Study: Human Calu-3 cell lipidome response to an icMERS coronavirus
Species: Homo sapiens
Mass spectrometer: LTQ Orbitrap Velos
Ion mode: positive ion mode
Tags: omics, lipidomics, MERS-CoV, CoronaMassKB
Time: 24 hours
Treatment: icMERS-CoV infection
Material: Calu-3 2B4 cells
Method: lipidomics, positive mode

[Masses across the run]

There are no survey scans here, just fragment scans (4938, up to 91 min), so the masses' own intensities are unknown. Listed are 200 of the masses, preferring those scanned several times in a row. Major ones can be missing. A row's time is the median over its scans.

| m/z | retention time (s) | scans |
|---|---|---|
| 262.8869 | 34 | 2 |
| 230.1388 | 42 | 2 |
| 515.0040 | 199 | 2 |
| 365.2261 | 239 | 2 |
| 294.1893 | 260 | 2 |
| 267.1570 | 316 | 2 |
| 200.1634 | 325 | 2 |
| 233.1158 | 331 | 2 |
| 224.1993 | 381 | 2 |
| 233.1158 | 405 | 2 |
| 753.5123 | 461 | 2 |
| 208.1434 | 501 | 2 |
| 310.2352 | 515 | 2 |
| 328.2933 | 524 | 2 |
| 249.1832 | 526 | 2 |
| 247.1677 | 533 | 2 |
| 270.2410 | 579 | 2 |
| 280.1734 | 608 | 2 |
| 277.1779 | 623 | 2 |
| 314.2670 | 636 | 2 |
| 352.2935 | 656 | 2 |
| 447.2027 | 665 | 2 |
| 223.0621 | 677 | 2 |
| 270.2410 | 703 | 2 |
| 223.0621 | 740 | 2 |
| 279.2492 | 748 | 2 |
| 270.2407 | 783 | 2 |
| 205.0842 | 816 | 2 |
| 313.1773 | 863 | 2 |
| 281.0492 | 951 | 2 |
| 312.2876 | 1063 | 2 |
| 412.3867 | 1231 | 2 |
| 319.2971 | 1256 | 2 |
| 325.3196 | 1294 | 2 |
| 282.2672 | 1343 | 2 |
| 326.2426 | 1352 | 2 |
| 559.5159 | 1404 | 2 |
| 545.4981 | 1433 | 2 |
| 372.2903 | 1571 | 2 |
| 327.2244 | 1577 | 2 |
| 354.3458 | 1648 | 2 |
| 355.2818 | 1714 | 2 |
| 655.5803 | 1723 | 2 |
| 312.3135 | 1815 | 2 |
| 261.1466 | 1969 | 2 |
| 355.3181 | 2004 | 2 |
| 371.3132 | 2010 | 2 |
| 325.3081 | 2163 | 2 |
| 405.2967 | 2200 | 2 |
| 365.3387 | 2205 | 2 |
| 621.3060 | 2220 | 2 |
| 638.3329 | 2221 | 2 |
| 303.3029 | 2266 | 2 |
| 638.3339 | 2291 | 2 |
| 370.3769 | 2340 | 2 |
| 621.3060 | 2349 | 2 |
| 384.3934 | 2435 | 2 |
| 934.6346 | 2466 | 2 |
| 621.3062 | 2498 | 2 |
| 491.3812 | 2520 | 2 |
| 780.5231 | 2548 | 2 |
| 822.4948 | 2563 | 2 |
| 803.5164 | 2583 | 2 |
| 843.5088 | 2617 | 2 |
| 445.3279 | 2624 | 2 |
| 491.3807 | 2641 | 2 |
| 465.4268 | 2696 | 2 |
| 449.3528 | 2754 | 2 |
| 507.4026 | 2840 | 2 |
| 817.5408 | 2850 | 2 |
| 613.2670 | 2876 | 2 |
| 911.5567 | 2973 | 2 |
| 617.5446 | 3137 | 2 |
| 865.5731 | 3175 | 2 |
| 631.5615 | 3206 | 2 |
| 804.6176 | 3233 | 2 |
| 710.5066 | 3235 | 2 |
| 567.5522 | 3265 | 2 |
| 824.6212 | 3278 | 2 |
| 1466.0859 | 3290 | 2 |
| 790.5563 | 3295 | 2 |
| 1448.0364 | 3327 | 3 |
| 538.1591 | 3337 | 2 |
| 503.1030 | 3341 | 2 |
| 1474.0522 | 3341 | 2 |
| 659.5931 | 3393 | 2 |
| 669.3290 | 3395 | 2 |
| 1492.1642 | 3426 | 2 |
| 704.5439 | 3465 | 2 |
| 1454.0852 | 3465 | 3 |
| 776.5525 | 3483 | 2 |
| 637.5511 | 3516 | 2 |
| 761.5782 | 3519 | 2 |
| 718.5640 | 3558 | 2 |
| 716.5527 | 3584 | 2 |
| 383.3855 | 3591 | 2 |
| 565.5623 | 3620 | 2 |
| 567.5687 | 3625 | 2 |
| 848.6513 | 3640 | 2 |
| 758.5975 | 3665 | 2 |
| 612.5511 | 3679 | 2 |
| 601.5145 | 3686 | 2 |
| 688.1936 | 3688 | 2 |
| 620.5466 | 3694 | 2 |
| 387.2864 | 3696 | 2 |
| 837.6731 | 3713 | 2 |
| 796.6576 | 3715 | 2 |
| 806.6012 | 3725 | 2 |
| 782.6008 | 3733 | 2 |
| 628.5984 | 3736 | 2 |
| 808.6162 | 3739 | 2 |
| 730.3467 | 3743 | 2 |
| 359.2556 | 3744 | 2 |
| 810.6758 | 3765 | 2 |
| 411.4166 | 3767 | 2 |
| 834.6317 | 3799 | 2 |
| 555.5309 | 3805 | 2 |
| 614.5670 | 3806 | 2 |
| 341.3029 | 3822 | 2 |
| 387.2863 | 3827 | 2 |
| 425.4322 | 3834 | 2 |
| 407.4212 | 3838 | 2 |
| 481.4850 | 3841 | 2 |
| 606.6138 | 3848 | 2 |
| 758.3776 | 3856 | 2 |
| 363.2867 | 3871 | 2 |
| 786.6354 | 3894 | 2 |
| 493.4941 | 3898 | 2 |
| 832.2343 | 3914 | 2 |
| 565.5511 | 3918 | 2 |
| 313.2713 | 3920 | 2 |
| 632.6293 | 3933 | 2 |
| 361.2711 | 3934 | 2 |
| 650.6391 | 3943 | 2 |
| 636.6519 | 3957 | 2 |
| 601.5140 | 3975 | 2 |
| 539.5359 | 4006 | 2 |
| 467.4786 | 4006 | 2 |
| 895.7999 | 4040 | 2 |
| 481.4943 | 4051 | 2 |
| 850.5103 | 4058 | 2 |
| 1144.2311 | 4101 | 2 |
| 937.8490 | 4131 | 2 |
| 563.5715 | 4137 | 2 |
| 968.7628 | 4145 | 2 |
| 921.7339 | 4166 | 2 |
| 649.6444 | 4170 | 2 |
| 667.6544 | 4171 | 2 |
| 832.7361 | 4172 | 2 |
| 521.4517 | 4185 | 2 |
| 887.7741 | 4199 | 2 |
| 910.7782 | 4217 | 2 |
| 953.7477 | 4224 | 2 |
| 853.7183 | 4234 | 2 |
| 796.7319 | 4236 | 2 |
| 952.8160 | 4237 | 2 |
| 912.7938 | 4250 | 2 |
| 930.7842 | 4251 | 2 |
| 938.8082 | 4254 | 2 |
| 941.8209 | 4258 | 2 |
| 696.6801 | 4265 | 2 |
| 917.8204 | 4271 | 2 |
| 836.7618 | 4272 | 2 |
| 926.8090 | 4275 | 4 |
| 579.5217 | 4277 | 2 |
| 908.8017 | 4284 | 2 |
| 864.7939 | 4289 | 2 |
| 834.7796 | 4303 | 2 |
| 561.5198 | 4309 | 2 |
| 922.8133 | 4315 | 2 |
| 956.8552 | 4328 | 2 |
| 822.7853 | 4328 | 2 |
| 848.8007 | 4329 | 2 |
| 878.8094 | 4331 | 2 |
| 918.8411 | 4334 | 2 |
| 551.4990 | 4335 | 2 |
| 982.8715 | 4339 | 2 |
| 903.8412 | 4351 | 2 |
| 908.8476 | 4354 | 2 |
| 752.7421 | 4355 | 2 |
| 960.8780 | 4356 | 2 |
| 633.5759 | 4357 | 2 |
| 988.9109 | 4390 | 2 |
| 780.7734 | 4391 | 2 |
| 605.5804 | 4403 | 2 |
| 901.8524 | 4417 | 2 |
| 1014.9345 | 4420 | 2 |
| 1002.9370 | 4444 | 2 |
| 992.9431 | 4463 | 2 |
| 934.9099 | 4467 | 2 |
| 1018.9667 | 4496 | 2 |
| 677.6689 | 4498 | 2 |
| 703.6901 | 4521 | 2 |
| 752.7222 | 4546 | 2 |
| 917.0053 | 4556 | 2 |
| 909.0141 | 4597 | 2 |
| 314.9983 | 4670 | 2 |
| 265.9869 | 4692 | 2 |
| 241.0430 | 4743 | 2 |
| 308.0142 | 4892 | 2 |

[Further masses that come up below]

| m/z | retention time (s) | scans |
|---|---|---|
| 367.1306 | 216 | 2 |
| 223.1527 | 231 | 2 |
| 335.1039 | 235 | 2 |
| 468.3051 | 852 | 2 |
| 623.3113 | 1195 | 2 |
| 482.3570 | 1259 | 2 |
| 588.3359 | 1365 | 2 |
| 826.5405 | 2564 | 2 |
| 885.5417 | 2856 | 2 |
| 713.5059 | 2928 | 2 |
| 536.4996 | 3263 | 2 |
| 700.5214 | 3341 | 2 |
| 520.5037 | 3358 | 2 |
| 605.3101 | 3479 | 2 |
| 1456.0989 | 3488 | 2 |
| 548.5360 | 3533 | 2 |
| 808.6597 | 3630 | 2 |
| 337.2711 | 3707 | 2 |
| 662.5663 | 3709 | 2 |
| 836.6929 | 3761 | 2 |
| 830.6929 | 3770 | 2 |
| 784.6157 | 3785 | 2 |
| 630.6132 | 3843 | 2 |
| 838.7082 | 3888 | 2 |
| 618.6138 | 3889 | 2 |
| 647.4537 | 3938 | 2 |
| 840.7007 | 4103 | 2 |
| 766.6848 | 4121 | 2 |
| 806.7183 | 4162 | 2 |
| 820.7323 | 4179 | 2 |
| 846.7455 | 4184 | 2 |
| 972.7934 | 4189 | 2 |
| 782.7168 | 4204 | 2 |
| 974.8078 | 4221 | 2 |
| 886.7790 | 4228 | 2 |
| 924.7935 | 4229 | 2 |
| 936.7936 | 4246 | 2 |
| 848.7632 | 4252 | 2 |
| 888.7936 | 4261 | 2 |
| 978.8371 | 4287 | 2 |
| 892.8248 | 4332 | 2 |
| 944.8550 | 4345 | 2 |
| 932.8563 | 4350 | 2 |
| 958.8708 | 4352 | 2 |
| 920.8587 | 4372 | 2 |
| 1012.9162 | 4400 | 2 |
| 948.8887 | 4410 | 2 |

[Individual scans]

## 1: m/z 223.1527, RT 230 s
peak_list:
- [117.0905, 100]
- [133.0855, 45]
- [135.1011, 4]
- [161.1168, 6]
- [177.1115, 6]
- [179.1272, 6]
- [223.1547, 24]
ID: [M+H]+ of C10H22O5; best candidate, uncertain: 3,6,9,12-Tetraoxatetradecan-1-ol, CCOCCOCCOCCOCCO. Estimated probability 0.68. Likely class: Organooxygen compounds.
Fragment ions:
- m/z 117.0905 C6H13O2+
- m/z 133.0855 C6H13O3+
- m/z 135.1011 C6H15O3+
- m/z 161.1168 C8H17O3+
- m/z 177.1115 C8H17O4+
- m/z 179.1272 C8H19O4+
- m/z 223.1547 C10H23O5+ (precursor)
Possible structures for C10H22O5 [M+H]+ (probability):
- 3,6,9,12-Tetraoxatetradecan-1-ol, CCOCCOCCOCCOCCO, p=0.68
- something else, p=0.32

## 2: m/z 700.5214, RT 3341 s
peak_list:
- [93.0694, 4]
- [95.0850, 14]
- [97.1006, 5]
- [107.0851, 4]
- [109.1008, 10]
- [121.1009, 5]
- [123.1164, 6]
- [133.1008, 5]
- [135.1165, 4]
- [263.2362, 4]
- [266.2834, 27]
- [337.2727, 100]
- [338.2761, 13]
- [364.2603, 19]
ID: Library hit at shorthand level: PE O-34:3 | C39H74NO7P | [M+H]+. Only the total of carbons and double bonds is known. (ether phosphatidylethanolamine).
Fragment ions:
- m/z 93.0694 C7H9+
- m/z 95.0850 C7H11+
- m/z 97.1006 C7H13+
- m/z 107.0851 C8H11+
- m/z 109.1008 C8H13+
- m/z 121.1009 C9H13+
- m/z 123.1164 C9H15+
- m/z 133.1008 C10H13+
- m/z 135.1165 C10H15+
- m/z 263.2362 C18H31O+
- m/z 266.2834 C18H36N+
- m/z 337.2727 C21H37O3+
- m/z 364.2603 C18H39NO4P+

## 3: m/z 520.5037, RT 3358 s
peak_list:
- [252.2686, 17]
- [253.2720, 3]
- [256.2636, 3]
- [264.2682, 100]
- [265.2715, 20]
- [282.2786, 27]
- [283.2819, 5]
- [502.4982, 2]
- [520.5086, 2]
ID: Lipid: Cer 18:1;O2/16:0 (C34H67NO3, [M+H-H2O]+). Double-bond positions are not determined.
Fragment ions:
- m/z 252.2686 C17H34N+
- m/z 264.2682 C18H34N+
- m/z 282.2786 C18H36NO+
- m/z 520.5086 C34H66NO2+ (precursor)

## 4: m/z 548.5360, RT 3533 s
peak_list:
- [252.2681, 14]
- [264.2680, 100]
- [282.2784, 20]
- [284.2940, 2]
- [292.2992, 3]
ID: ceramide; Cer 18:1;O2/18:0; C36H71NO3; [M+H-H2O]+. Double-bond positions are not determined.
Fragment ions:
- m/z 252.2681 C17H34N+
- m/z 264.2680 C18H34N+
- m/z 282.2784 C18H36NO+

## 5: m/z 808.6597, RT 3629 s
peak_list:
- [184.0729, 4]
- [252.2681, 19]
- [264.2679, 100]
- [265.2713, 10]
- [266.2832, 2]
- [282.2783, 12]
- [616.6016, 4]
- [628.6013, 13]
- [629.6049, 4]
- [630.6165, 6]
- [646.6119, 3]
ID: Level 3: HexCer 18:1;O2/24:2 | C48H89NO8 | [M+H]+. Double-bond positions are not determined.
Fragment ions:
- m/z 252.2681 C17H34N+
- m/z 264.2679 C18H34N+
- m/z 282.2783 C18H36NO+
- m/z 628.6013 C42H78NO2+
- m/z 630.6165 C42H80NO2+

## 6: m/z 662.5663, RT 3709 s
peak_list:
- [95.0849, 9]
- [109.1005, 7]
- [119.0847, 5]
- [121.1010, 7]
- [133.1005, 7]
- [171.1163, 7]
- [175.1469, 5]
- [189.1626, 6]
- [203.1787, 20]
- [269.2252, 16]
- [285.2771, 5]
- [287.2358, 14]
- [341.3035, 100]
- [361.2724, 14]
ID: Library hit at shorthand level: DG 18:0_20:4 | C41H72O5 | [M+NH4]+. Chain lengths come from the fragments; sn-positions and double-bond positions are open.
Fragment ions:
- m/z 95.0849 C7H11+
- m/z 109.1005 C8H13+
- m/z 119.0847 C9H11+
- m/z 121.1010 C9H13+
- m/z 133.1005 C10H13+
- m/z 171.1163 C13H15+
- m/z 175.1469 C13H19+
- m/z 189.1626 C14H21+
- m/z 203.1787 C15H23+
- m/z 269.2252 C20H29+
- m/z 285.2771 C18H37O2+
- m/z 287.2358 C20H31O+
- m/z 341.3035 C21H41O3+
- m/z 361.2724 C23H37O3+

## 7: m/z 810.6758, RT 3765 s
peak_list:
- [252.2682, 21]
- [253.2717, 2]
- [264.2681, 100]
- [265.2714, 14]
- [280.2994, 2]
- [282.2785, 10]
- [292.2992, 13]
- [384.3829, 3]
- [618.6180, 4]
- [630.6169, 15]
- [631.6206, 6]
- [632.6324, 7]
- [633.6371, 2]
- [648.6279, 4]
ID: Fragments are those of a hexosylceramide. Mass fits HexCer 18:1;O2/24:1, C48H91NO8, as [M+H]+.
Fragment ions:
- m/z 252.2682 C17H34N+
- m/z 264.2681 C18H34N+
- m/z 282.2785 C18H36NO+
- m/z 292.2992 C20H38N+
- m/z 630.6169 C42H80NO2+
- m/z 632.6324 C42H82NO2+

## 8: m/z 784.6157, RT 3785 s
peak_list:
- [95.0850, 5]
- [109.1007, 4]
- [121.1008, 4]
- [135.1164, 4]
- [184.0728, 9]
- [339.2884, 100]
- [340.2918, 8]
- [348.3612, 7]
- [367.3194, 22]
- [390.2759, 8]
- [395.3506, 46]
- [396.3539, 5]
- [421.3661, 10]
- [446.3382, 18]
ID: [M+H]+ of PE O-40:3, C45H86NO7P. Estimated probability 0.99.
Fragment ions:
- m/z 95.0850 C7H11+
- m/z 109.1007 C8H13+
- m/z 135.1164 C10H15+
- m/z 184.0728 C5H15NO4P+
- m/z 339.2884 C21H39O3+
- m/z 348.3612 C24H46N+
- m/z 367.3194 C23H43O3+
- m/z 390.2759 C20H41NO4P+
- m/z 395.3506 C25H47O3+
- m/z 421.3661 C27H49O3+
- m/z 446.3382 C24H49NO4P+

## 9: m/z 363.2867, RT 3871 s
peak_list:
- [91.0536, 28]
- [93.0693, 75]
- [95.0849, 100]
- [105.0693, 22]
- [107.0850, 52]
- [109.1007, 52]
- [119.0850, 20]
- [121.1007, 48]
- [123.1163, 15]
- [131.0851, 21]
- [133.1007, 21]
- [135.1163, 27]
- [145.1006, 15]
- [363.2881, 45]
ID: [M+H-H2O]+ of MG 20:3, C23H40O4. Estimated probability 0.93.
Fragment ions:
- m/z 91.0536 C7H7+
- m/z 93.0693 C7H9+
- m/z 95.0849 C7H11+
- m/z 105.0693 C8H9+
- m/z 107.0850 C8H11+
- m/z 109.1007 C8H13+
- m/z 119.0850 C9H11+
- m/z 121.1007 C9H13+
- m/z 123.1163 C9H15+
- m/z 131.0851 C10H11+
- m/z 133.1007 C10H13+
- m/z 135.1163 C10H15+
- m/z 145.1006 C11H13+
- m/z 363.2881 C23H39O3+ (precursor)

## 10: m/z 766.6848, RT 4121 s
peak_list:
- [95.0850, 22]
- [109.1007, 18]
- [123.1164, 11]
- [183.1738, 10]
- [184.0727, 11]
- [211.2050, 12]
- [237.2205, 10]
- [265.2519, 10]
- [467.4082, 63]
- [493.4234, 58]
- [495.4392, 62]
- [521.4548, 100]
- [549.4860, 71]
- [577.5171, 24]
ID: Lipid: TG 44:1 (C47H88O6, [M+NH4]+). Sum composition; the individual chains are not resolved.
Fragment ions:
- m/z 95.0850 C7H11+
- m/z 109.1007 C8H13+
- m/z 123.1164 C9H15+
- m/z 183.1738 C12H23O+
- m/z 211.2050 C14H27O+
- m/z 237.2205 C16H29O+
- m/z 265.2519 C18H33O+
- m/z 467.4082 C29H55O4+
- m/z 493.4234 C31H57O4+
- m/z 495.4392 C31H59O4+
- m/z 521.4548 C33H61O4+
- m/z 549.4860 C35H65O4+
- m/z 577.5171 C37H69O4+

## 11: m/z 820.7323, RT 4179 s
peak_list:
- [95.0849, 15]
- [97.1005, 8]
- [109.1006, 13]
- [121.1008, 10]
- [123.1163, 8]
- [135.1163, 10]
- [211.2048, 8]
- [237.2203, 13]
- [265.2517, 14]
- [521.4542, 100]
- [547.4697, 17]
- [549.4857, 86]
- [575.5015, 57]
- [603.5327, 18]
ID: Lipid: TG 48:2 (C51H94O6, [M+NH4]+).
Fragment ions:
- m/z 95.0849 C7H11+
- m/z 97.1005 C7H13+
- m/z 109.1006 C8H13+
- m/z 121.1008 C9H13+
- m/z 123.1163 C9H15+
- m/z 135.1163 C10H15+
- m/z 211.2048 C14H27O+
- m/z 237.2203 C16H29O+
- m/z 265.2517 C18H33O+
- m/z 521.4542 C33H61O4+
- m/z 547.4697 C35H63O4+
- m/z 549.4857 C35H65O4+
- m/z 575.5015 C37H67O4+
- m/z 603.5327 C39H71O4+

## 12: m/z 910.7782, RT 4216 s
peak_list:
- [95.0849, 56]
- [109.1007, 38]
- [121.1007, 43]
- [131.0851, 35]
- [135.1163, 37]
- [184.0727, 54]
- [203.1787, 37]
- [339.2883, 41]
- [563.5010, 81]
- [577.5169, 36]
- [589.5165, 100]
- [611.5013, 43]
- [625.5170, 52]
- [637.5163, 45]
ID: [M+NH4]+ of TG 55:6, C58H100O6 (rule-based lipid annotation). Sum composition; the individual chains are not resolved.
Fragment ions:
- m/z 95.0849 C7H11+
- m/z 109.1007 C8H13+
- m/z 121.1007 C9H13+
- m/z 131.0851 C10H11+
- m/z 135.1163 C10H15+
- m/z 203.1787 C15H23+
- m/z 339.2883 C21H39O3+
- m/z 563.5010 C36H67O4+
- m/z 577.5169 C37H69O4+
- m/z 589.5165 C38H69O4+
- m/z 611.5013 C40H67O4+
- m/z 625.5170 C41H69O4+
- m/z 637.5163 C42H69O4+

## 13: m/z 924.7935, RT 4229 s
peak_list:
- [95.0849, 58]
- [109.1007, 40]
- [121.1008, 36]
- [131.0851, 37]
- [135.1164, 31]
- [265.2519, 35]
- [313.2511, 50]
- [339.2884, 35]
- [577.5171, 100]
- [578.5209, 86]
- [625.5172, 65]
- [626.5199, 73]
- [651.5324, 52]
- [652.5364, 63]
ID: triacylglycerol; TG 56:6; C59H102O6; [M+NH4]+.
Fragment ions:
- m/z 95.0849 C7H11+
- m/z 109.1007 C8H13+
- m/z 121.1008 C9H13+
- m/z 131.0851 C10H11+
- m/z 135.1164 C10H15+
- m/z 265.2519 C18H33O+
- m/z 313.2511 C22H33O+
- m/z 339.2884 C21H39O3+
- m/z 577.5171 C37H69O4+
- m/z 625.5172 C41H69O4+
- m/z 651.5324 C43H71O4+

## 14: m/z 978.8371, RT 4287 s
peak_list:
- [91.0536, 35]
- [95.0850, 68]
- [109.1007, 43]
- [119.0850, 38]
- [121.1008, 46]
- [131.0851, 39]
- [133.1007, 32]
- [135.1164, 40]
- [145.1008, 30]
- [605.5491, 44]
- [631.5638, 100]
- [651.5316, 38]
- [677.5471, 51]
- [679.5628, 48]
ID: Level 3: TG 60:7 | C63H108O6 | [M+NH4]+. Only the total of carbons and double bonds is known.
Fragment ions:
- m/z 91.0536 C7H7+
- m/z 95.0850 C7H11+
- m/z 109.1007 C8H13+
- m/z 119.0850 C9H11+
- m/z 121.1008 C9H13+
- m/z 131.0851 C10H11+
- m/z 133.1007 C10H13+
- m/z 135.1164 C10H15+
- m/z 145.1008 C11H13+
- m/z 605.5491 C39H73O4+
- m/z 631.5638 C41H75O4+
- m/z 651.5316 C43H71O4+
- m/z 677.5471 C45H73O4+
- m/z 679.5628 C45H75O4+

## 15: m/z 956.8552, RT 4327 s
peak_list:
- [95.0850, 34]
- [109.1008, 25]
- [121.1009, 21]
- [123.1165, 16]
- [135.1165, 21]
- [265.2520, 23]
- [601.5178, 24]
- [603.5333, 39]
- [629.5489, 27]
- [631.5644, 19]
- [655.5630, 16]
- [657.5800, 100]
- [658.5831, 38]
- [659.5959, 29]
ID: Level 3: TG 58:4 | C61H110O6 | [M+NH4]+.
Fragment ions:
- m/z 95.0850 C7H11+
- m/z 109.1008 C8H13+
- m/z 121.1009 C9H13+
- m/z 123.1165 C9H15+
- m/z 135.1165 C10H15+
- m/z 265.2520 C18H33O+
- m/z 601.5178 C39H69O4+
- m/z 603.5333 C39H71O4+
- m/z 629.5489 C41H73O4+
- m/z 631.5644 C41H75O4+
- m/z 655.5630 C43H75O4+
- m/z 657.5800 C43H77O4+
- m/z 659.5959 C43H79O4+

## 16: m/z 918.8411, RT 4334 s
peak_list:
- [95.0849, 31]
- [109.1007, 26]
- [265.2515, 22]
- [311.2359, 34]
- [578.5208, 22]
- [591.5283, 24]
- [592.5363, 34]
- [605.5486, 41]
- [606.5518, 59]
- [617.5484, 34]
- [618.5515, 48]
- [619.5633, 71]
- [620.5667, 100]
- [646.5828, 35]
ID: triacylglycerol; TG 55:2; C58H108O6; [M+NH4]+. Only the total of carbons and double bonds is known.
Fragment ions:
- m/z 95.0849 C7H11+
- m/z 109.1007 C8H13+
- m/z 265.2515 C18H33O+
- m/z 311.2359 C22H31O+
- m/z 605.5486 C39H73O4+
- m/z 617.5484 C40H73O4+
- m/z 619.5633 C40H75O4+

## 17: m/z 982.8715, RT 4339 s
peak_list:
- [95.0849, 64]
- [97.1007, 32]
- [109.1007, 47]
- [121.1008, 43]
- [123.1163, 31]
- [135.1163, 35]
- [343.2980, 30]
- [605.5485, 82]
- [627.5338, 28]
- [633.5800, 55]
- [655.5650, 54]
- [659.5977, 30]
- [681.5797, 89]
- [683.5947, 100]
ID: Lipid: TG 60:5 (C63H112O6, [M+NH4]+). Sum composition; the individual chains are not resolved.
Fragment ions:
- m/z 95.0849 C7H11+
- m/z 97.1007 C7H13+
- m/z 109.1007 C8H13+
- m/z 121.1008 C9H13+
- m/z 123.1163 C9H15+
- m/z 135.1163 C10H15+
- m/z 343.2980 C24H39O+
- m/z 605.5485 C39H73O4+
- m/z 627.5338 C41H71O4+
- m/z 633.5800 C41H77O4+
- m/z 655.5650 C43H75O4+
- m/z 659.5977 C43H79O4+
- m/z 681.5797 C45H77O4+
- m/z 683.5947 C45H79O4+

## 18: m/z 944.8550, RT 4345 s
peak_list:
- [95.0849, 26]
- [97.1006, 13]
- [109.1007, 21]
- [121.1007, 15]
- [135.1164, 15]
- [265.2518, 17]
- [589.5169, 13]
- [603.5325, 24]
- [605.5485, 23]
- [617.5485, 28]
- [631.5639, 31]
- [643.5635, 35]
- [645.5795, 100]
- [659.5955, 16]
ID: Level 3: TG 57:3 | C60H110O6 | [M+NH4]+.
Fragment ions:
- m/z 95.0849 C7H11+
- m/z 97.1006 C7H13+
- m/z 109.1007 C8H13+
- m/z 121.1007 C9H13+
- m/z 135.1164 C10H15+
- m/z 265.2518 C18H33O+
- m/z 589.5169 C38H69O4+
- m/z 603.5325 C39H71O4+
- m/z 605.5485 C39H73O4+
- m/z 617.5485 C40H73O4+
- m/z 631.5639 C41H75O4+
- m/z 643.5635 C42H75O4+
- m/z 645.5795 C42H77O4+
- m/z 659.5955 C43H79O4+

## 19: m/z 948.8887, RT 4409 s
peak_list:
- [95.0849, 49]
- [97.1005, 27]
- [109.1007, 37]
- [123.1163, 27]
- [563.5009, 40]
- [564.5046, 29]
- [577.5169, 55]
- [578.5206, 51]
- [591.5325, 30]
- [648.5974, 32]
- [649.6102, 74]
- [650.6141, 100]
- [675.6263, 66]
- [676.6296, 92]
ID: Level 3: TG 57:1 | C60H114O6 | [M+NH4]+.
Fragment ions:
- m/z 95.0849 C7H11+
- m/z 97.1005 C7H13+
- m/z 109.1007 C8H13+
- m/z 123.1163 C9H15+
- m/z 563.5009 C36H67O4+
- m/z 577.5169 C37H69O4+
- m/z 591.5325 C38H71O4+
- m/z 649.6102 C42H81O4+
- m/z 675.6263 C44H83O4+

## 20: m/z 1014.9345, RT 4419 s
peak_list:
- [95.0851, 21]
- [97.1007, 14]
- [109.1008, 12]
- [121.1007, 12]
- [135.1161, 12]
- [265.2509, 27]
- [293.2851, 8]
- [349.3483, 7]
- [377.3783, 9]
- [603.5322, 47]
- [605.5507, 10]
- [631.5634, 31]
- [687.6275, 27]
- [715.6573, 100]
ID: triacylglycerol; TG 62:3; C65H120O6; [M+NH4]+. Only the total of carbons and double bonds is known.
Fragment ions:
- m/z 95.0851 C7H11+
- m/z 97.1007 C7H13+
- m/z 109.1008 C8H13+
- m/z 121.1007 C9H13+
- m/z 135.1161 C10H15+
- m/z 265.2509 C18H33O+
- m/z 603.5322 C39H71O4+
- m/z 605.5507 C39H73O4+
- m/z 631.5634 C41H75O4+
- m/z 687.6275 C45H83O4+
- m/z 715.6573 C47H87O4+

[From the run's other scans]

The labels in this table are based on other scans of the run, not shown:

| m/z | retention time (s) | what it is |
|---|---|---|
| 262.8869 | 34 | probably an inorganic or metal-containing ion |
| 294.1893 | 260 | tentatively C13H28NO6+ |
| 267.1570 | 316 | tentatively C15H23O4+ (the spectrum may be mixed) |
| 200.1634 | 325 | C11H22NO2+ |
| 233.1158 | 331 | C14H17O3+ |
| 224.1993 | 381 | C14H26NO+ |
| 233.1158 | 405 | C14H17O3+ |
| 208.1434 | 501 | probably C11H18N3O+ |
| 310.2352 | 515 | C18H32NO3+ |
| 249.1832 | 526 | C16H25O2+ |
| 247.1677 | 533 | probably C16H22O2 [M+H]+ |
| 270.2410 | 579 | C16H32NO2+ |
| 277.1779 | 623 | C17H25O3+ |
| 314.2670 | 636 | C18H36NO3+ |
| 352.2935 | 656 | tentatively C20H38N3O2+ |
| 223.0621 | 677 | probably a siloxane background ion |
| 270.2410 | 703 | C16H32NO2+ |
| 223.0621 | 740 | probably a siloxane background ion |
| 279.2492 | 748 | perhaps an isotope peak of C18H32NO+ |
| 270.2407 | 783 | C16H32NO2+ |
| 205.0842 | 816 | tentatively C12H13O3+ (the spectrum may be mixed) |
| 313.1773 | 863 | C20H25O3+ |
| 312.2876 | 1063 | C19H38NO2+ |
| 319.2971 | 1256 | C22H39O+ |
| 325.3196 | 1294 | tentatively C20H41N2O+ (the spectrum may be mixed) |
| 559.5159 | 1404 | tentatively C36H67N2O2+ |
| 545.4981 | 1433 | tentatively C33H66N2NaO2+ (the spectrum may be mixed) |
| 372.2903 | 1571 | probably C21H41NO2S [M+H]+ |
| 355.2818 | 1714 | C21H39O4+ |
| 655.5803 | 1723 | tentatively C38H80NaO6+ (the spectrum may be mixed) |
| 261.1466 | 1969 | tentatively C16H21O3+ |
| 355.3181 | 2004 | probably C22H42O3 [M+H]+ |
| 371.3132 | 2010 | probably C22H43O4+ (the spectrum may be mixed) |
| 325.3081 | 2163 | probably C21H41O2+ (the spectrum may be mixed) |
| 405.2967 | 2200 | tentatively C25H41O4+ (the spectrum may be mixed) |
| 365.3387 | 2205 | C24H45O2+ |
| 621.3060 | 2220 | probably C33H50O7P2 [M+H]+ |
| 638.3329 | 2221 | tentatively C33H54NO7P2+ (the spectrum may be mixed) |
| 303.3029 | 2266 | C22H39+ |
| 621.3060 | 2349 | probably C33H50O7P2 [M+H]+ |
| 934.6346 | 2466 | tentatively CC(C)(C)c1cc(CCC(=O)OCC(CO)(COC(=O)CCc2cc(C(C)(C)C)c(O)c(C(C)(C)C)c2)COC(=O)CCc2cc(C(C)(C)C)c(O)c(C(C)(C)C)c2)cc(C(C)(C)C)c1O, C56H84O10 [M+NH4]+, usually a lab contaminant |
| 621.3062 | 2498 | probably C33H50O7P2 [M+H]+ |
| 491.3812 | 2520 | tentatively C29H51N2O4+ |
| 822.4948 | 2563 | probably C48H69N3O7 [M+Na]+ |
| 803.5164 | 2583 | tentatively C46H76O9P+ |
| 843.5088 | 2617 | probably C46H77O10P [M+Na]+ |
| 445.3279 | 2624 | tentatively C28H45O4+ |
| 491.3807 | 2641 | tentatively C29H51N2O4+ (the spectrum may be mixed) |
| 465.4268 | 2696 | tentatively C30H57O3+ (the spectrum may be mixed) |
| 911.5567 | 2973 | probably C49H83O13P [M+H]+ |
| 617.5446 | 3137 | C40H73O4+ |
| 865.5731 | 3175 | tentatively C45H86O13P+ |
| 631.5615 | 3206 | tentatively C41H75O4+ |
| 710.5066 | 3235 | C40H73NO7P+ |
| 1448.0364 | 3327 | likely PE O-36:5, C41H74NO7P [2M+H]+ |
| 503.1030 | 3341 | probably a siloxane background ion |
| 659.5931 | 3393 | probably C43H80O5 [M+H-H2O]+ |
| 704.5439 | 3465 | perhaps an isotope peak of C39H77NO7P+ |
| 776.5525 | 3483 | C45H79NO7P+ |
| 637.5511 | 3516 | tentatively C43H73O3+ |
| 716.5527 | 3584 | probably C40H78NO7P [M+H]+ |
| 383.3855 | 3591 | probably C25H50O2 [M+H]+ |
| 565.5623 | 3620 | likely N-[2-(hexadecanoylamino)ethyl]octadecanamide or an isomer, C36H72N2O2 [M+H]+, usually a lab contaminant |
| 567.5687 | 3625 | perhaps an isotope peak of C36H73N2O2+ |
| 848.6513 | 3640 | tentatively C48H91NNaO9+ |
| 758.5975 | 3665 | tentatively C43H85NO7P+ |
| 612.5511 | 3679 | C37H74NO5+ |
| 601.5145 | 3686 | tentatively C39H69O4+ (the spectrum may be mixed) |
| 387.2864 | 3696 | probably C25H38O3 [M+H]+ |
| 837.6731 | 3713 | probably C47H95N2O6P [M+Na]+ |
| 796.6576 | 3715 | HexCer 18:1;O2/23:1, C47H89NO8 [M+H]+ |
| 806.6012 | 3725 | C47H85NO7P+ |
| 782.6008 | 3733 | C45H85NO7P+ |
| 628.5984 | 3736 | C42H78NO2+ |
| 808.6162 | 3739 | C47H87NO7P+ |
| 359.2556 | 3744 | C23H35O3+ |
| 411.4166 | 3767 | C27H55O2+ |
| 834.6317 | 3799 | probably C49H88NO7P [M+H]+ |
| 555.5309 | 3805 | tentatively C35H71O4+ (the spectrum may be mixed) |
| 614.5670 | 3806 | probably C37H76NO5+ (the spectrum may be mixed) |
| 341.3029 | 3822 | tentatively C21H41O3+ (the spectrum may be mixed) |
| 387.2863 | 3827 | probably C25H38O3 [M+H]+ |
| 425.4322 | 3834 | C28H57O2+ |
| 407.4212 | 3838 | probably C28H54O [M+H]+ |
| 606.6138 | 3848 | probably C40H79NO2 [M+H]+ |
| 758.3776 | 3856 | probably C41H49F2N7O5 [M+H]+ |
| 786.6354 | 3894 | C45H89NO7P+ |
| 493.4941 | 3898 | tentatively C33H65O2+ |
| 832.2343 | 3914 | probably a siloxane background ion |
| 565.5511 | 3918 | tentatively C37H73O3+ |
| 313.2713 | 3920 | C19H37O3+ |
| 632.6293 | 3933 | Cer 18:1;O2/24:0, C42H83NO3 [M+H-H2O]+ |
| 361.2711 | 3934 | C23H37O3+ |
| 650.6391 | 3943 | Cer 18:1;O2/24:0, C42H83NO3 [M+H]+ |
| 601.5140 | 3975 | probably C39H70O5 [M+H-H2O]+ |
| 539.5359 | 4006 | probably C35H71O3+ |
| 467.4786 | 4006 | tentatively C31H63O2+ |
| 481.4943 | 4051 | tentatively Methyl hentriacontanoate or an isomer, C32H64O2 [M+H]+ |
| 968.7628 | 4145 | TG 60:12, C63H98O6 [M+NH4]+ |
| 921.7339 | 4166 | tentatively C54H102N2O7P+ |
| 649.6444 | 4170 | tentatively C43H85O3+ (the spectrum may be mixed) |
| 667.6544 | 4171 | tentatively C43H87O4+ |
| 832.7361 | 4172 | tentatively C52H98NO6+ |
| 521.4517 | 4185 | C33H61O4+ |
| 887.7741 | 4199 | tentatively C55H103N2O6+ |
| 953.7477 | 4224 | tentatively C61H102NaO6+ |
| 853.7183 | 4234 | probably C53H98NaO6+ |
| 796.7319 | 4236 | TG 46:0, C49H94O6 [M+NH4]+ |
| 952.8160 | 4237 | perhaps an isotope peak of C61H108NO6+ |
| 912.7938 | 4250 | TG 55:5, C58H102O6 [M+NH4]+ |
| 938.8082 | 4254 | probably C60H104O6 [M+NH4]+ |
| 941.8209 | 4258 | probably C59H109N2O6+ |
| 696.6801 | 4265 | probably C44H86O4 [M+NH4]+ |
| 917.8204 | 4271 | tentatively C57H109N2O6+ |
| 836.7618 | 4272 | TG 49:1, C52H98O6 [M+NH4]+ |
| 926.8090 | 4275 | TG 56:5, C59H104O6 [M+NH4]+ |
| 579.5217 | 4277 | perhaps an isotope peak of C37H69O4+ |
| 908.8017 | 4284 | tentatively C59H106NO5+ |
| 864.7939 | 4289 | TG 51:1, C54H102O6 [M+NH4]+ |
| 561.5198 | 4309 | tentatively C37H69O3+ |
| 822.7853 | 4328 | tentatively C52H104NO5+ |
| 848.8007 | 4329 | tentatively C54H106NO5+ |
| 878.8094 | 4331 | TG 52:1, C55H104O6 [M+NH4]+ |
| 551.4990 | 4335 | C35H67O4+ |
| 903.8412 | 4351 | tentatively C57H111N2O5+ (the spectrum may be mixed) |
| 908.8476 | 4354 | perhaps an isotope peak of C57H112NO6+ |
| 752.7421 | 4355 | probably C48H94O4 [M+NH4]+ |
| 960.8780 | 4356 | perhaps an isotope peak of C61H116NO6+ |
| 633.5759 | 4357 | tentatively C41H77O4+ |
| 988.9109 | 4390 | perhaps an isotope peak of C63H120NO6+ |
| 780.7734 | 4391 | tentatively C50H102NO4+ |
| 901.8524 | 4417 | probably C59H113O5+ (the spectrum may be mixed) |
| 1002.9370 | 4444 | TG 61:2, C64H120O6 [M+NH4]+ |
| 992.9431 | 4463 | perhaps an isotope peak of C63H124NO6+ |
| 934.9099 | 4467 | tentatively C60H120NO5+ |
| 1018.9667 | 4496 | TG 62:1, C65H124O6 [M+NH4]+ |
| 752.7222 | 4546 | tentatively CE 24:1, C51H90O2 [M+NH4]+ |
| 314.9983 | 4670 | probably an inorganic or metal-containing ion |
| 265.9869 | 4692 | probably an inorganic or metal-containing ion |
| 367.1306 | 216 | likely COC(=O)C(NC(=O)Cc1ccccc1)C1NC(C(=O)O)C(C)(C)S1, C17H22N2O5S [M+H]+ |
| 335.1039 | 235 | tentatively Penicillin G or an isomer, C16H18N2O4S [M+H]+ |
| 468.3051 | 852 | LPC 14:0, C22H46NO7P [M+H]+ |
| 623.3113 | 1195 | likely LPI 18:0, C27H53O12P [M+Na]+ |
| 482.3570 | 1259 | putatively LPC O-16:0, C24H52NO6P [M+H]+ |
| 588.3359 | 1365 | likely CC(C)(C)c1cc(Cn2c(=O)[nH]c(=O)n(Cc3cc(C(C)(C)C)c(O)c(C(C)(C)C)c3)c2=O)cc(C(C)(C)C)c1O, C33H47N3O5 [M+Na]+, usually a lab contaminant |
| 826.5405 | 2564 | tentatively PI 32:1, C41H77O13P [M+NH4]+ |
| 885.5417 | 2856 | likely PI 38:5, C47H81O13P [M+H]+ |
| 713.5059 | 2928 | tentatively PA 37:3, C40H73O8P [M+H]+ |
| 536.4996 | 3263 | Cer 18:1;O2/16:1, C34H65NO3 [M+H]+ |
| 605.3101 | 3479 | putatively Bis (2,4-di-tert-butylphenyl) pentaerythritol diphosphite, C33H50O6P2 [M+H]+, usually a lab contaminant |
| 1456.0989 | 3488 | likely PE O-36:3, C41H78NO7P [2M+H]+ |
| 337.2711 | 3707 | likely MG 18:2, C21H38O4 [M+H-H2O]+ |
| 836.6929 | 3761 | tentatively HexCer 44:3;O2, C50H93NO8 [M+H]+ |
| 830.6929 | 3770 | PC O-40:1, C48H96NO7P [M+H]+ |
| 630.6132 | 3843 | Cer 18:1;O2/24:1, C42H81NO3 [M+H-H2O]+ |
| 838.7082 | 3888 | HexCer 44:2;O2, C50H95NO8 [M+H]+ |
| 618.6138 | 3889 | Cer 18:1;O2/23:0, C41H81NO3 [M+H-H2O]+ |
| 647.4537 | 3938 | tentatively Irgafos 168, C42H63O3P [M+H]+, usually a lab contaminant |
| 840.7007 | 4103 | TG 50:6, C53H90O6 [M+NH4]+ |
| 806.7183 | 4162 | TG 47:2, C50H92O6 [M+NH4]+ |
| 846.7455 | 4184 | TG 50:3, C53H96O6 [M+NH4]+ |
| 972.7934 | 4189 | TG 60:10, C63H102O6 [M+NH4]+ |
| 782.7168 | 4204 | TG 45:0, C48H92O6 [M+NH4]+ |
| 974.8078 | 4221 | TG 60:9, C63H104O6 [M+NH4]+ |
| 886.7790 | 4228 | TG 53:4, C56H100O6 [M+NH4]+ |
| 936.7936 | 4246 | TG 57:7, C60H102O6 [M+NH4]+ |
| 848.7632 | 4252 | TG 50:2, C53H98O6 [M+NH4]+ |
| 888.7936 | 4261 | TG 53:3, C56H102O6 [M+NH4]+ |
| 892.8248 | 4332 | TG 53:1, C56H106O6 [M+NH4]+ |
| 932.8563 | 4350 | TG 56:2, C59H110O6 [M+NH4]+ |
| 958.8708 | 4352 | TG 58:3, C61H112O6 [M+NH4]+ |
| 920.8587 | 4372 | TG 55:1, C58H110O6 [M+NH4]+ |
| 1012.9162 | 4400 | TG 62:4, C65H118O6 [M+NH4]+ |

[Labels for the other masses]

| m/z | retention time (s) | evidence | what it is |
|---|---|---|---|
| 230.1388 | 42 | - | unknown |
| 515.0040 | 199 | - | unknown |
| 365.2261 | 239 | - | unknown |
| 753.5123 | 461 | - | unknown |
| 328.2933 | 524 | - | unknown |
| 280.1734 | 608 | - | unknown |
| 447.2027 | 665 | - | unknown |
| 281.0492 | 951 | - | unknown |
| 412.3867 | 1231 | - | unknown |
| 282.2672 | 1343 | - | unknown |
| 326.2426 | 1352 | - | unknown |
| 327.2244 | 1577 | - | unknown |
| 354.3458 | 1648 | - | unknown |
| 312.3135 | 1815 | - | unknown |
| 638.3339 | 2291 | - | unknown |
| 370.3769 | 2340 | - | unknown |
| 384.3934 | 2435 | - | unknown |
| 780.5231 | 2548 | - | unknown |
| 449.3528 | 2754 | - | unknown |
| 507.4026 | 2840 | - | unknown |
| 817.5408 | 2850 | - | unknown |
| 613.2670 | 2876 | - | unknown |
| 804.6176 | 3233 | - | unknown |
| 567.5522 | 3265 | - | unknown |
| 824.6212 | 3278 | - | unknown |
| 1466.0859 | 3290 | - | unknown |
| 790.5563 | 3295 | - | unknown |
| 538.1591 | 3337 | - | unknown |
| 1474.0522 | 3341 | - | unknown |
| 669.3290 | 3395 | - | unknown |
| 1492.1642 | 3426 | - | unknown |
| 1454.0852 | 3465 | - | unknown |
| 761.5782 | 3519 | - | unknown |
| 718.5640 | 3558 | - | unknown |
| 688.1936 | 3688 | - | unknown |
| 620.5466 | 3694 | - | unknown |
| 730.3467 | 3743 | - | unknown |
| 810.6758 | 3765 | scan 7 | HexCer 18:1;O2/24:1, C48H91NO8 [M+H]+ |
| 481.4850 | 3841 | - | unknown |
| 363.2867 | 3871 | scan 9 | MG 20:3, C23H40O4 [M+H-H2O]+ |
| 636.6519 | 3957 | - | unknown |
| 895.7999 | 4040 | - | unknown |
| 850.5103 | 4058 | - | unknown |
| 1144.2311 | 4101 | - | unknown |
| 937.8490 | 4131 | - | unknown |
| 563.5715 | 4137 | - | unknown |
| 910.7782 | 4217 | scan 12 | TG 55:6, C58H100O6 [M+NH4]+ |
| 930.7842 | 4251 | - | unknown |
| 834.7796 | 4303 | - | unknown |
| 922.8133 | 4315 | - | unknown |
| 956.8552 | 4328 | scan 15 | TG 58:4, C61H110O6 [M+NH4]+ |
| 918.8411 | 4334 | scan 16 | TG 55:2, C58H108O6 [M+NH4]+ |
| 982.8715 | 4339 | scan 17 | TG 60:5, C63H112O6 [M+NH4]+ |
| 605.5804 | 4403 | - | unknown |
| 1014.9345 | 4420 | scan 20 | TG 62:3, C65H120O6 [M+NH4]+ |
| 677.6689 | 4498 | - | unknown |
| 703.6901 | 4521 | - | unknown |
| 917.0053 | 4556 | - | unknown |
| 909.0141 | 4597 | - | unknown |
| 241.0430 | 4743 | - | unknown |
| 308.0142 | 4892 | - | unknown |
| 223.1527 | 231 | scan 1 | tentatively 3,6,9,12-Tetraoxatetradecan-1-ol, C10H22O5 [M+H]+, usually a lab contaminant |
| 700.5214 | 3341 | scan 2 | putatively PE O-34:3, C39H74NO7P [M+H]+ |
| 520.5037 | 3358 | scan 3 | Cer 18:1;O2/16:0, C34H67NO3 [M+H-H2O]+ |
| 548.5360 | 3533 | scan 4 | Cer 18:1;O2/18:0, C36H71NO3 [M+H-H2O]+ |
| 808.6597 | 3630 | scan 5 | HexCer 18:1;O2/24:2, C48H89NO8 [M+H]+ |
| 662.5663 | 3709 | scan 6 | putatively DG 18:0_20:4, C41H72O5 [M+NH4]+ |
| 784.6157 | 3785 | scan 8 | PE O-40:3, C45H86NO7P [M+H]+ |
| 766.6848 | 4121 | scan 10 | TG 44:1, C47H88O6 [M+NH4]+ |
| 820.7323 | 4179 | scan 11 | TG 48:2, C51H94O6 [M+NH4]+ |
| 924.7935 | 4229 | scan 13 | TG 56:6, C59H102O6 [M+NH4]+ |
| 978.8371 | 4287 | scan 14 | TG 60:7, C63H108O6 [M+NH4]+ |
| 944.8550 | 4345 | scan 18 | TG 57:3, C60H110O6 [M+NH4]+ |
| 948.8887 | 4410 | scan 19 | TG 57:1, C60H114O6 [M+NH4]+ |

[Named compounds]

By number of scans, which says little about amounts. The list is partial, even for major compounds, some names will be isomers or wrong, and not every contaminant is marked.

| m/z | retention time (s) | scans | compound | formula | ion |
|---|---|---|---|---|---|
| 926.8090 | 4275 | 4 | TG 56:5 | C59H104O6 | [M+NH4]+ |
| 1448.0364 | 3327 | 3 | likely PE O-36:5 | C41H74NO7P | [2M+H]+ |
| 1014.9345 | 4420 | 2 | TG 62:3 | C65H120O6 | [M+NH4]+ |
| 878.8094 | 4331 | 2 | TG 52:1 | C55H104O6 | [M+NH4]+ |
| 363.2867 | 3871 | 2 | MG 20:3 | C23H40O4 | [M+H-H2O]+ |
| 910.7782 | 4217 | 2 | TG 55:6 | C58H100O6 | [M+NH4]+ |
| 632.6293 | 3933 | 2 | Cer 18:1;O2/24:0 | C42H83NO3 | [M+H-H2O]+ |
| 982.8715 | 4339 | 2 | TG 60:5 | C63H112O6 | [M+NH4]+ |
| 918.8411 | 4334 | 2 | TG 55:2 | C58H108O6 | [M+NH4]+ |
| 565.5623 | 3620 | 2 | likely N-[2-(hexadecanoylamino)ethyl]octadecanamide or an isomer, usually a lab contaminant | C36H72N2O2 | [M+H]+ |
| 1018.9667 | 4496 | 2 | TG 62:1 | C65H124O6 | [M+NH4]+ |
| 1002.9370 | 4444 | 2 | TG 61:2 | C64H120O6 | [M+NH4]+ |
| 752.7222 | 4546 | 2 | tentatively CE 24:1 | C51H90O2 | [M+NH4]+ |
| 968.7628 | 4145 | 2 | TG 60:12 | C63H98O6 | [M+NH4]+ |
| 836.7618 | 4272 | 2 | TG 49:1 | C52H98O6 | [M+NH4]+ |
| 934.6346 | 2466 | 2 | tentatively CC(C)(C)c1cc(CCC(=O)OCC(CO)(COC(=O)CCc2cc(C(C)(C)C)c(O)c(C(C)(C)C)c2)COC(=O)CCc2cc(C(C)(C)C)c(O)c(C(C)(C)C)c2)cc(C(C)(C)C)c1O, usually a lab contaminant | C56H84O10 | [M+NH4]+ |
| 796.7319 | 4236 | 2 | TG 46:0 | C49H94O6 | [M+NH4]+ |
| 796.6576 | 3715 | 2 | HexCer 18:1;O2/23:1 | C47H89NO8 | [M+H]+ |
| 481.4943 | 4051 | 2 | tentatively Methyl hentriacontanoate or an isomer | C32H64O2 | [M+H]+ |
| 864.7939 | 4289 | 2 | TG 51:1 | C54H102O6 | [M+NH4]+ |
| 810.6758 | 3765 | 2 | HexCer 18:1;O2/24:1 | C48H91NO8 | [M+H]+ |
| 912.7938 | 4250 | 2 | TG 55:5 | C58H102O6 | [M+NH4]+ |
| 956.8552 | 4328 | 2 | TG 58:4 | C61H110O6 | [M+NH4]+ |
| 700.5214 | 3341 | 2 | putatively PE O-34:3 | C39H74NO7P | [M+H]+ |
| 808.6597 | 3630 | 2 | HexCer 18:1;O2/24:2 | C48H89NO8 | [M+H]+ |
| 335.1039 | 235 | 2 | tentatively Penicillin G or an isomer | C16H18N2O4S | [M+H]+ |
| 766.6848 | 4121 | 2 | TG 44:1 | C47H88O6 | [M+NH4]+ |
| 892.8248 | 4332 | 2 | TG 53:1 | C56H106O6 | [M+NH4]+ |
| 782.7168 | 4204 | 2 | TG 45:0 | C48H92O6 | [M+NH4]+ |
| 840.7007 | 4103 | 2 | TG 50:6 | C53H90O6 | [M+NH4]+ |
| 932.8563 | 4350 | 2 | TG 56:2 | C59H110O6 | [M+NH4]+ |
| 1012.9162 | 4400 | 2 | TG 62:4 | C65H118O6 | [M+NH4]+ |
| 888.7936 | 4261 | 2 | TG 53:3 | C56H102O6 | [M+NH4]+ |
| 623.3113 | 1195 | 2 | likely LPI 18:0 | C27H53O12P | [M+Na]+ |
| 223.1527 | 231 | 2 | tentatively 3,6,9,12-Tetraoxatetradecan-1-ol, usually a lab contaminant | C10H22O5 | [M+H]+ |
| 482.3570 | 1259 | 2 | putatively LPC O-16:0 | C24H52NO6P | [M+H]+ |
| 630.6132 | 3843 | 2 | Cer 18:1;O2/24:1 | C42H81NO3 | [M+H-H2O]+ |
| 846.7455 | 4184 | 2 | TG 50:3 | C53H96O6 | [M+NH4]+ |
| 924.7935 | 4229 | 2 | TG 56:6 | C59H102O6 | [M+NH4]+ |
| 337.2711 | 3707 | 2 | likely MG 18:2 | C21H38O4 | [M+H-H2O]+ |
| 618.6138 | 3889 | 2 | Cer 18:1;O2/23:0 | C41H81NO3 | [M+H-H2O]+ |
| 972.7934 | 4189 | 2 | TG 60:10 | C63H102O6 | [M+NH4]+ |
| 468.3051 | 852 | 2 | LPC 14:0 | C22H46NO7P | [M+H]+ |
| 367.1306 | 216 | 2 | likely COC(=O)C(NC(=O)Cc1ccccc1)C1NC(C(=O)O)C(C)(C)S1 | C17H22N2O5S | [M+H]+ |
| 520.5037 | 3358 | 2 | Cer 18:1;O2/16:0 | C34H67NO3 | [M+H-H2O]+ |
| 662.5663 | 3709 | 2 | putatively DG 18:0_20:4 | C41H72O5 | [M+NH4]+ |
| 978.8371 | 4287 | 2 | TG 60:7 | C63H108O6 | [M+NH4]+ |
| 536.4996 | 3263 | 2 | Cer 18:1;O2/16:1 | C34H65NO3 | [M+H]+ |
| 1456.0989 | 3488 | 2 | likely PE O-36:3 | C41H78NO7P | [2M+H]+ |
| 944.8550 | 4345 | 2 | TG 57:3 | C60H110O6 | [M+NH4]+ |
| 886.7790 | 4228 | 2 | TG 53:4 | C56H100O6 | [M+NH4]+ |
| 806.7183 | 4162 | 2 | TG 47:2 | C50H92O6 | [M+NH4]+ |
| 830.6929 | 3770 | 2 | PC O-40:1 | C48H96NO7P | [M+H]+ |
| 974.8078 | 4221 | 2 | TG 60:9 | C63H104O6 | [M+NH4]+ |
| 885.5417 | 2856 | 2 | likely PI 38:5 | C47H81O13P | [M+H]+ |
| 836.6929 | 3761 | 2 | tentatively HexCer 44:3;O2 | C50H93NO8 | [M+H]+ |
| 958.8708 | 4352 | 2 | TG 58:3 | C61H112O6 | [M+NH4]+ |
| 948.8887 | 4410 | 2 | TG 57:1 | C60H114O6 | [M+NH4]+ |
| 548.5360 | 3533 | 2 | Cer 18:1;O2/18:0 | C36H71NO3 | [M+H-H2O]+ |
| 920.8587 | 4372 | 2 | TG 55:1 | C58H110O6 | [M+NH4]+ |
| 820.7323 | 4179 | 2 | TG 48:2 | C51H94O6 | [M+NH4]+ |
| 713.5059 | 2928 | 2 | tentatively PA 37:3 | C40H73O8P | [M+H]+ |
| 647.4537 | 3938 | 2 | tentatively Irgafos 168, usually a lab contaminant | C42H63O3P | [M+H]+ |
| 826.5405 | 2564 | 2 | tentatively PI 32:1 | C41H77O13P | [M+NH4]+ |
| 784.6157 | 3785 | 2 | PE O-40:3 | C45H86NO7P | [M+H]+ |
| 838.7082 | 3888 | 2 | HexCer 44:2;O2 | C50H95NO8 | [M+H]+ |
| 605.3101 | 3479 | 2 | putatively Bis (2,4-di-tert-butylphenyl) pentaerythritol diphosphite, usually a lab contaminant | C33H50O6P2 | [M+H]+ |
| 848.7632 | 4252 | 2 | TG 50:2 | C53H98O6 | [M+NH4]+ |
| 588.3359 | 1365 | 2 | likely CC(C)(C)c1cc(Cn2c(=O)[nH]c(=O)n(Cc3cc(C(C)(C)C)c(O)c(C(C)(C)C)c3)c2=O)cc(C(C)(C)C)c1O, usually a lab contaminant | C33H47N3O5 | [M+Na]+ |
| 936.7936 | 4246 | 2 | TG 57:7 | C60H102O6 | [M+NH4]+ |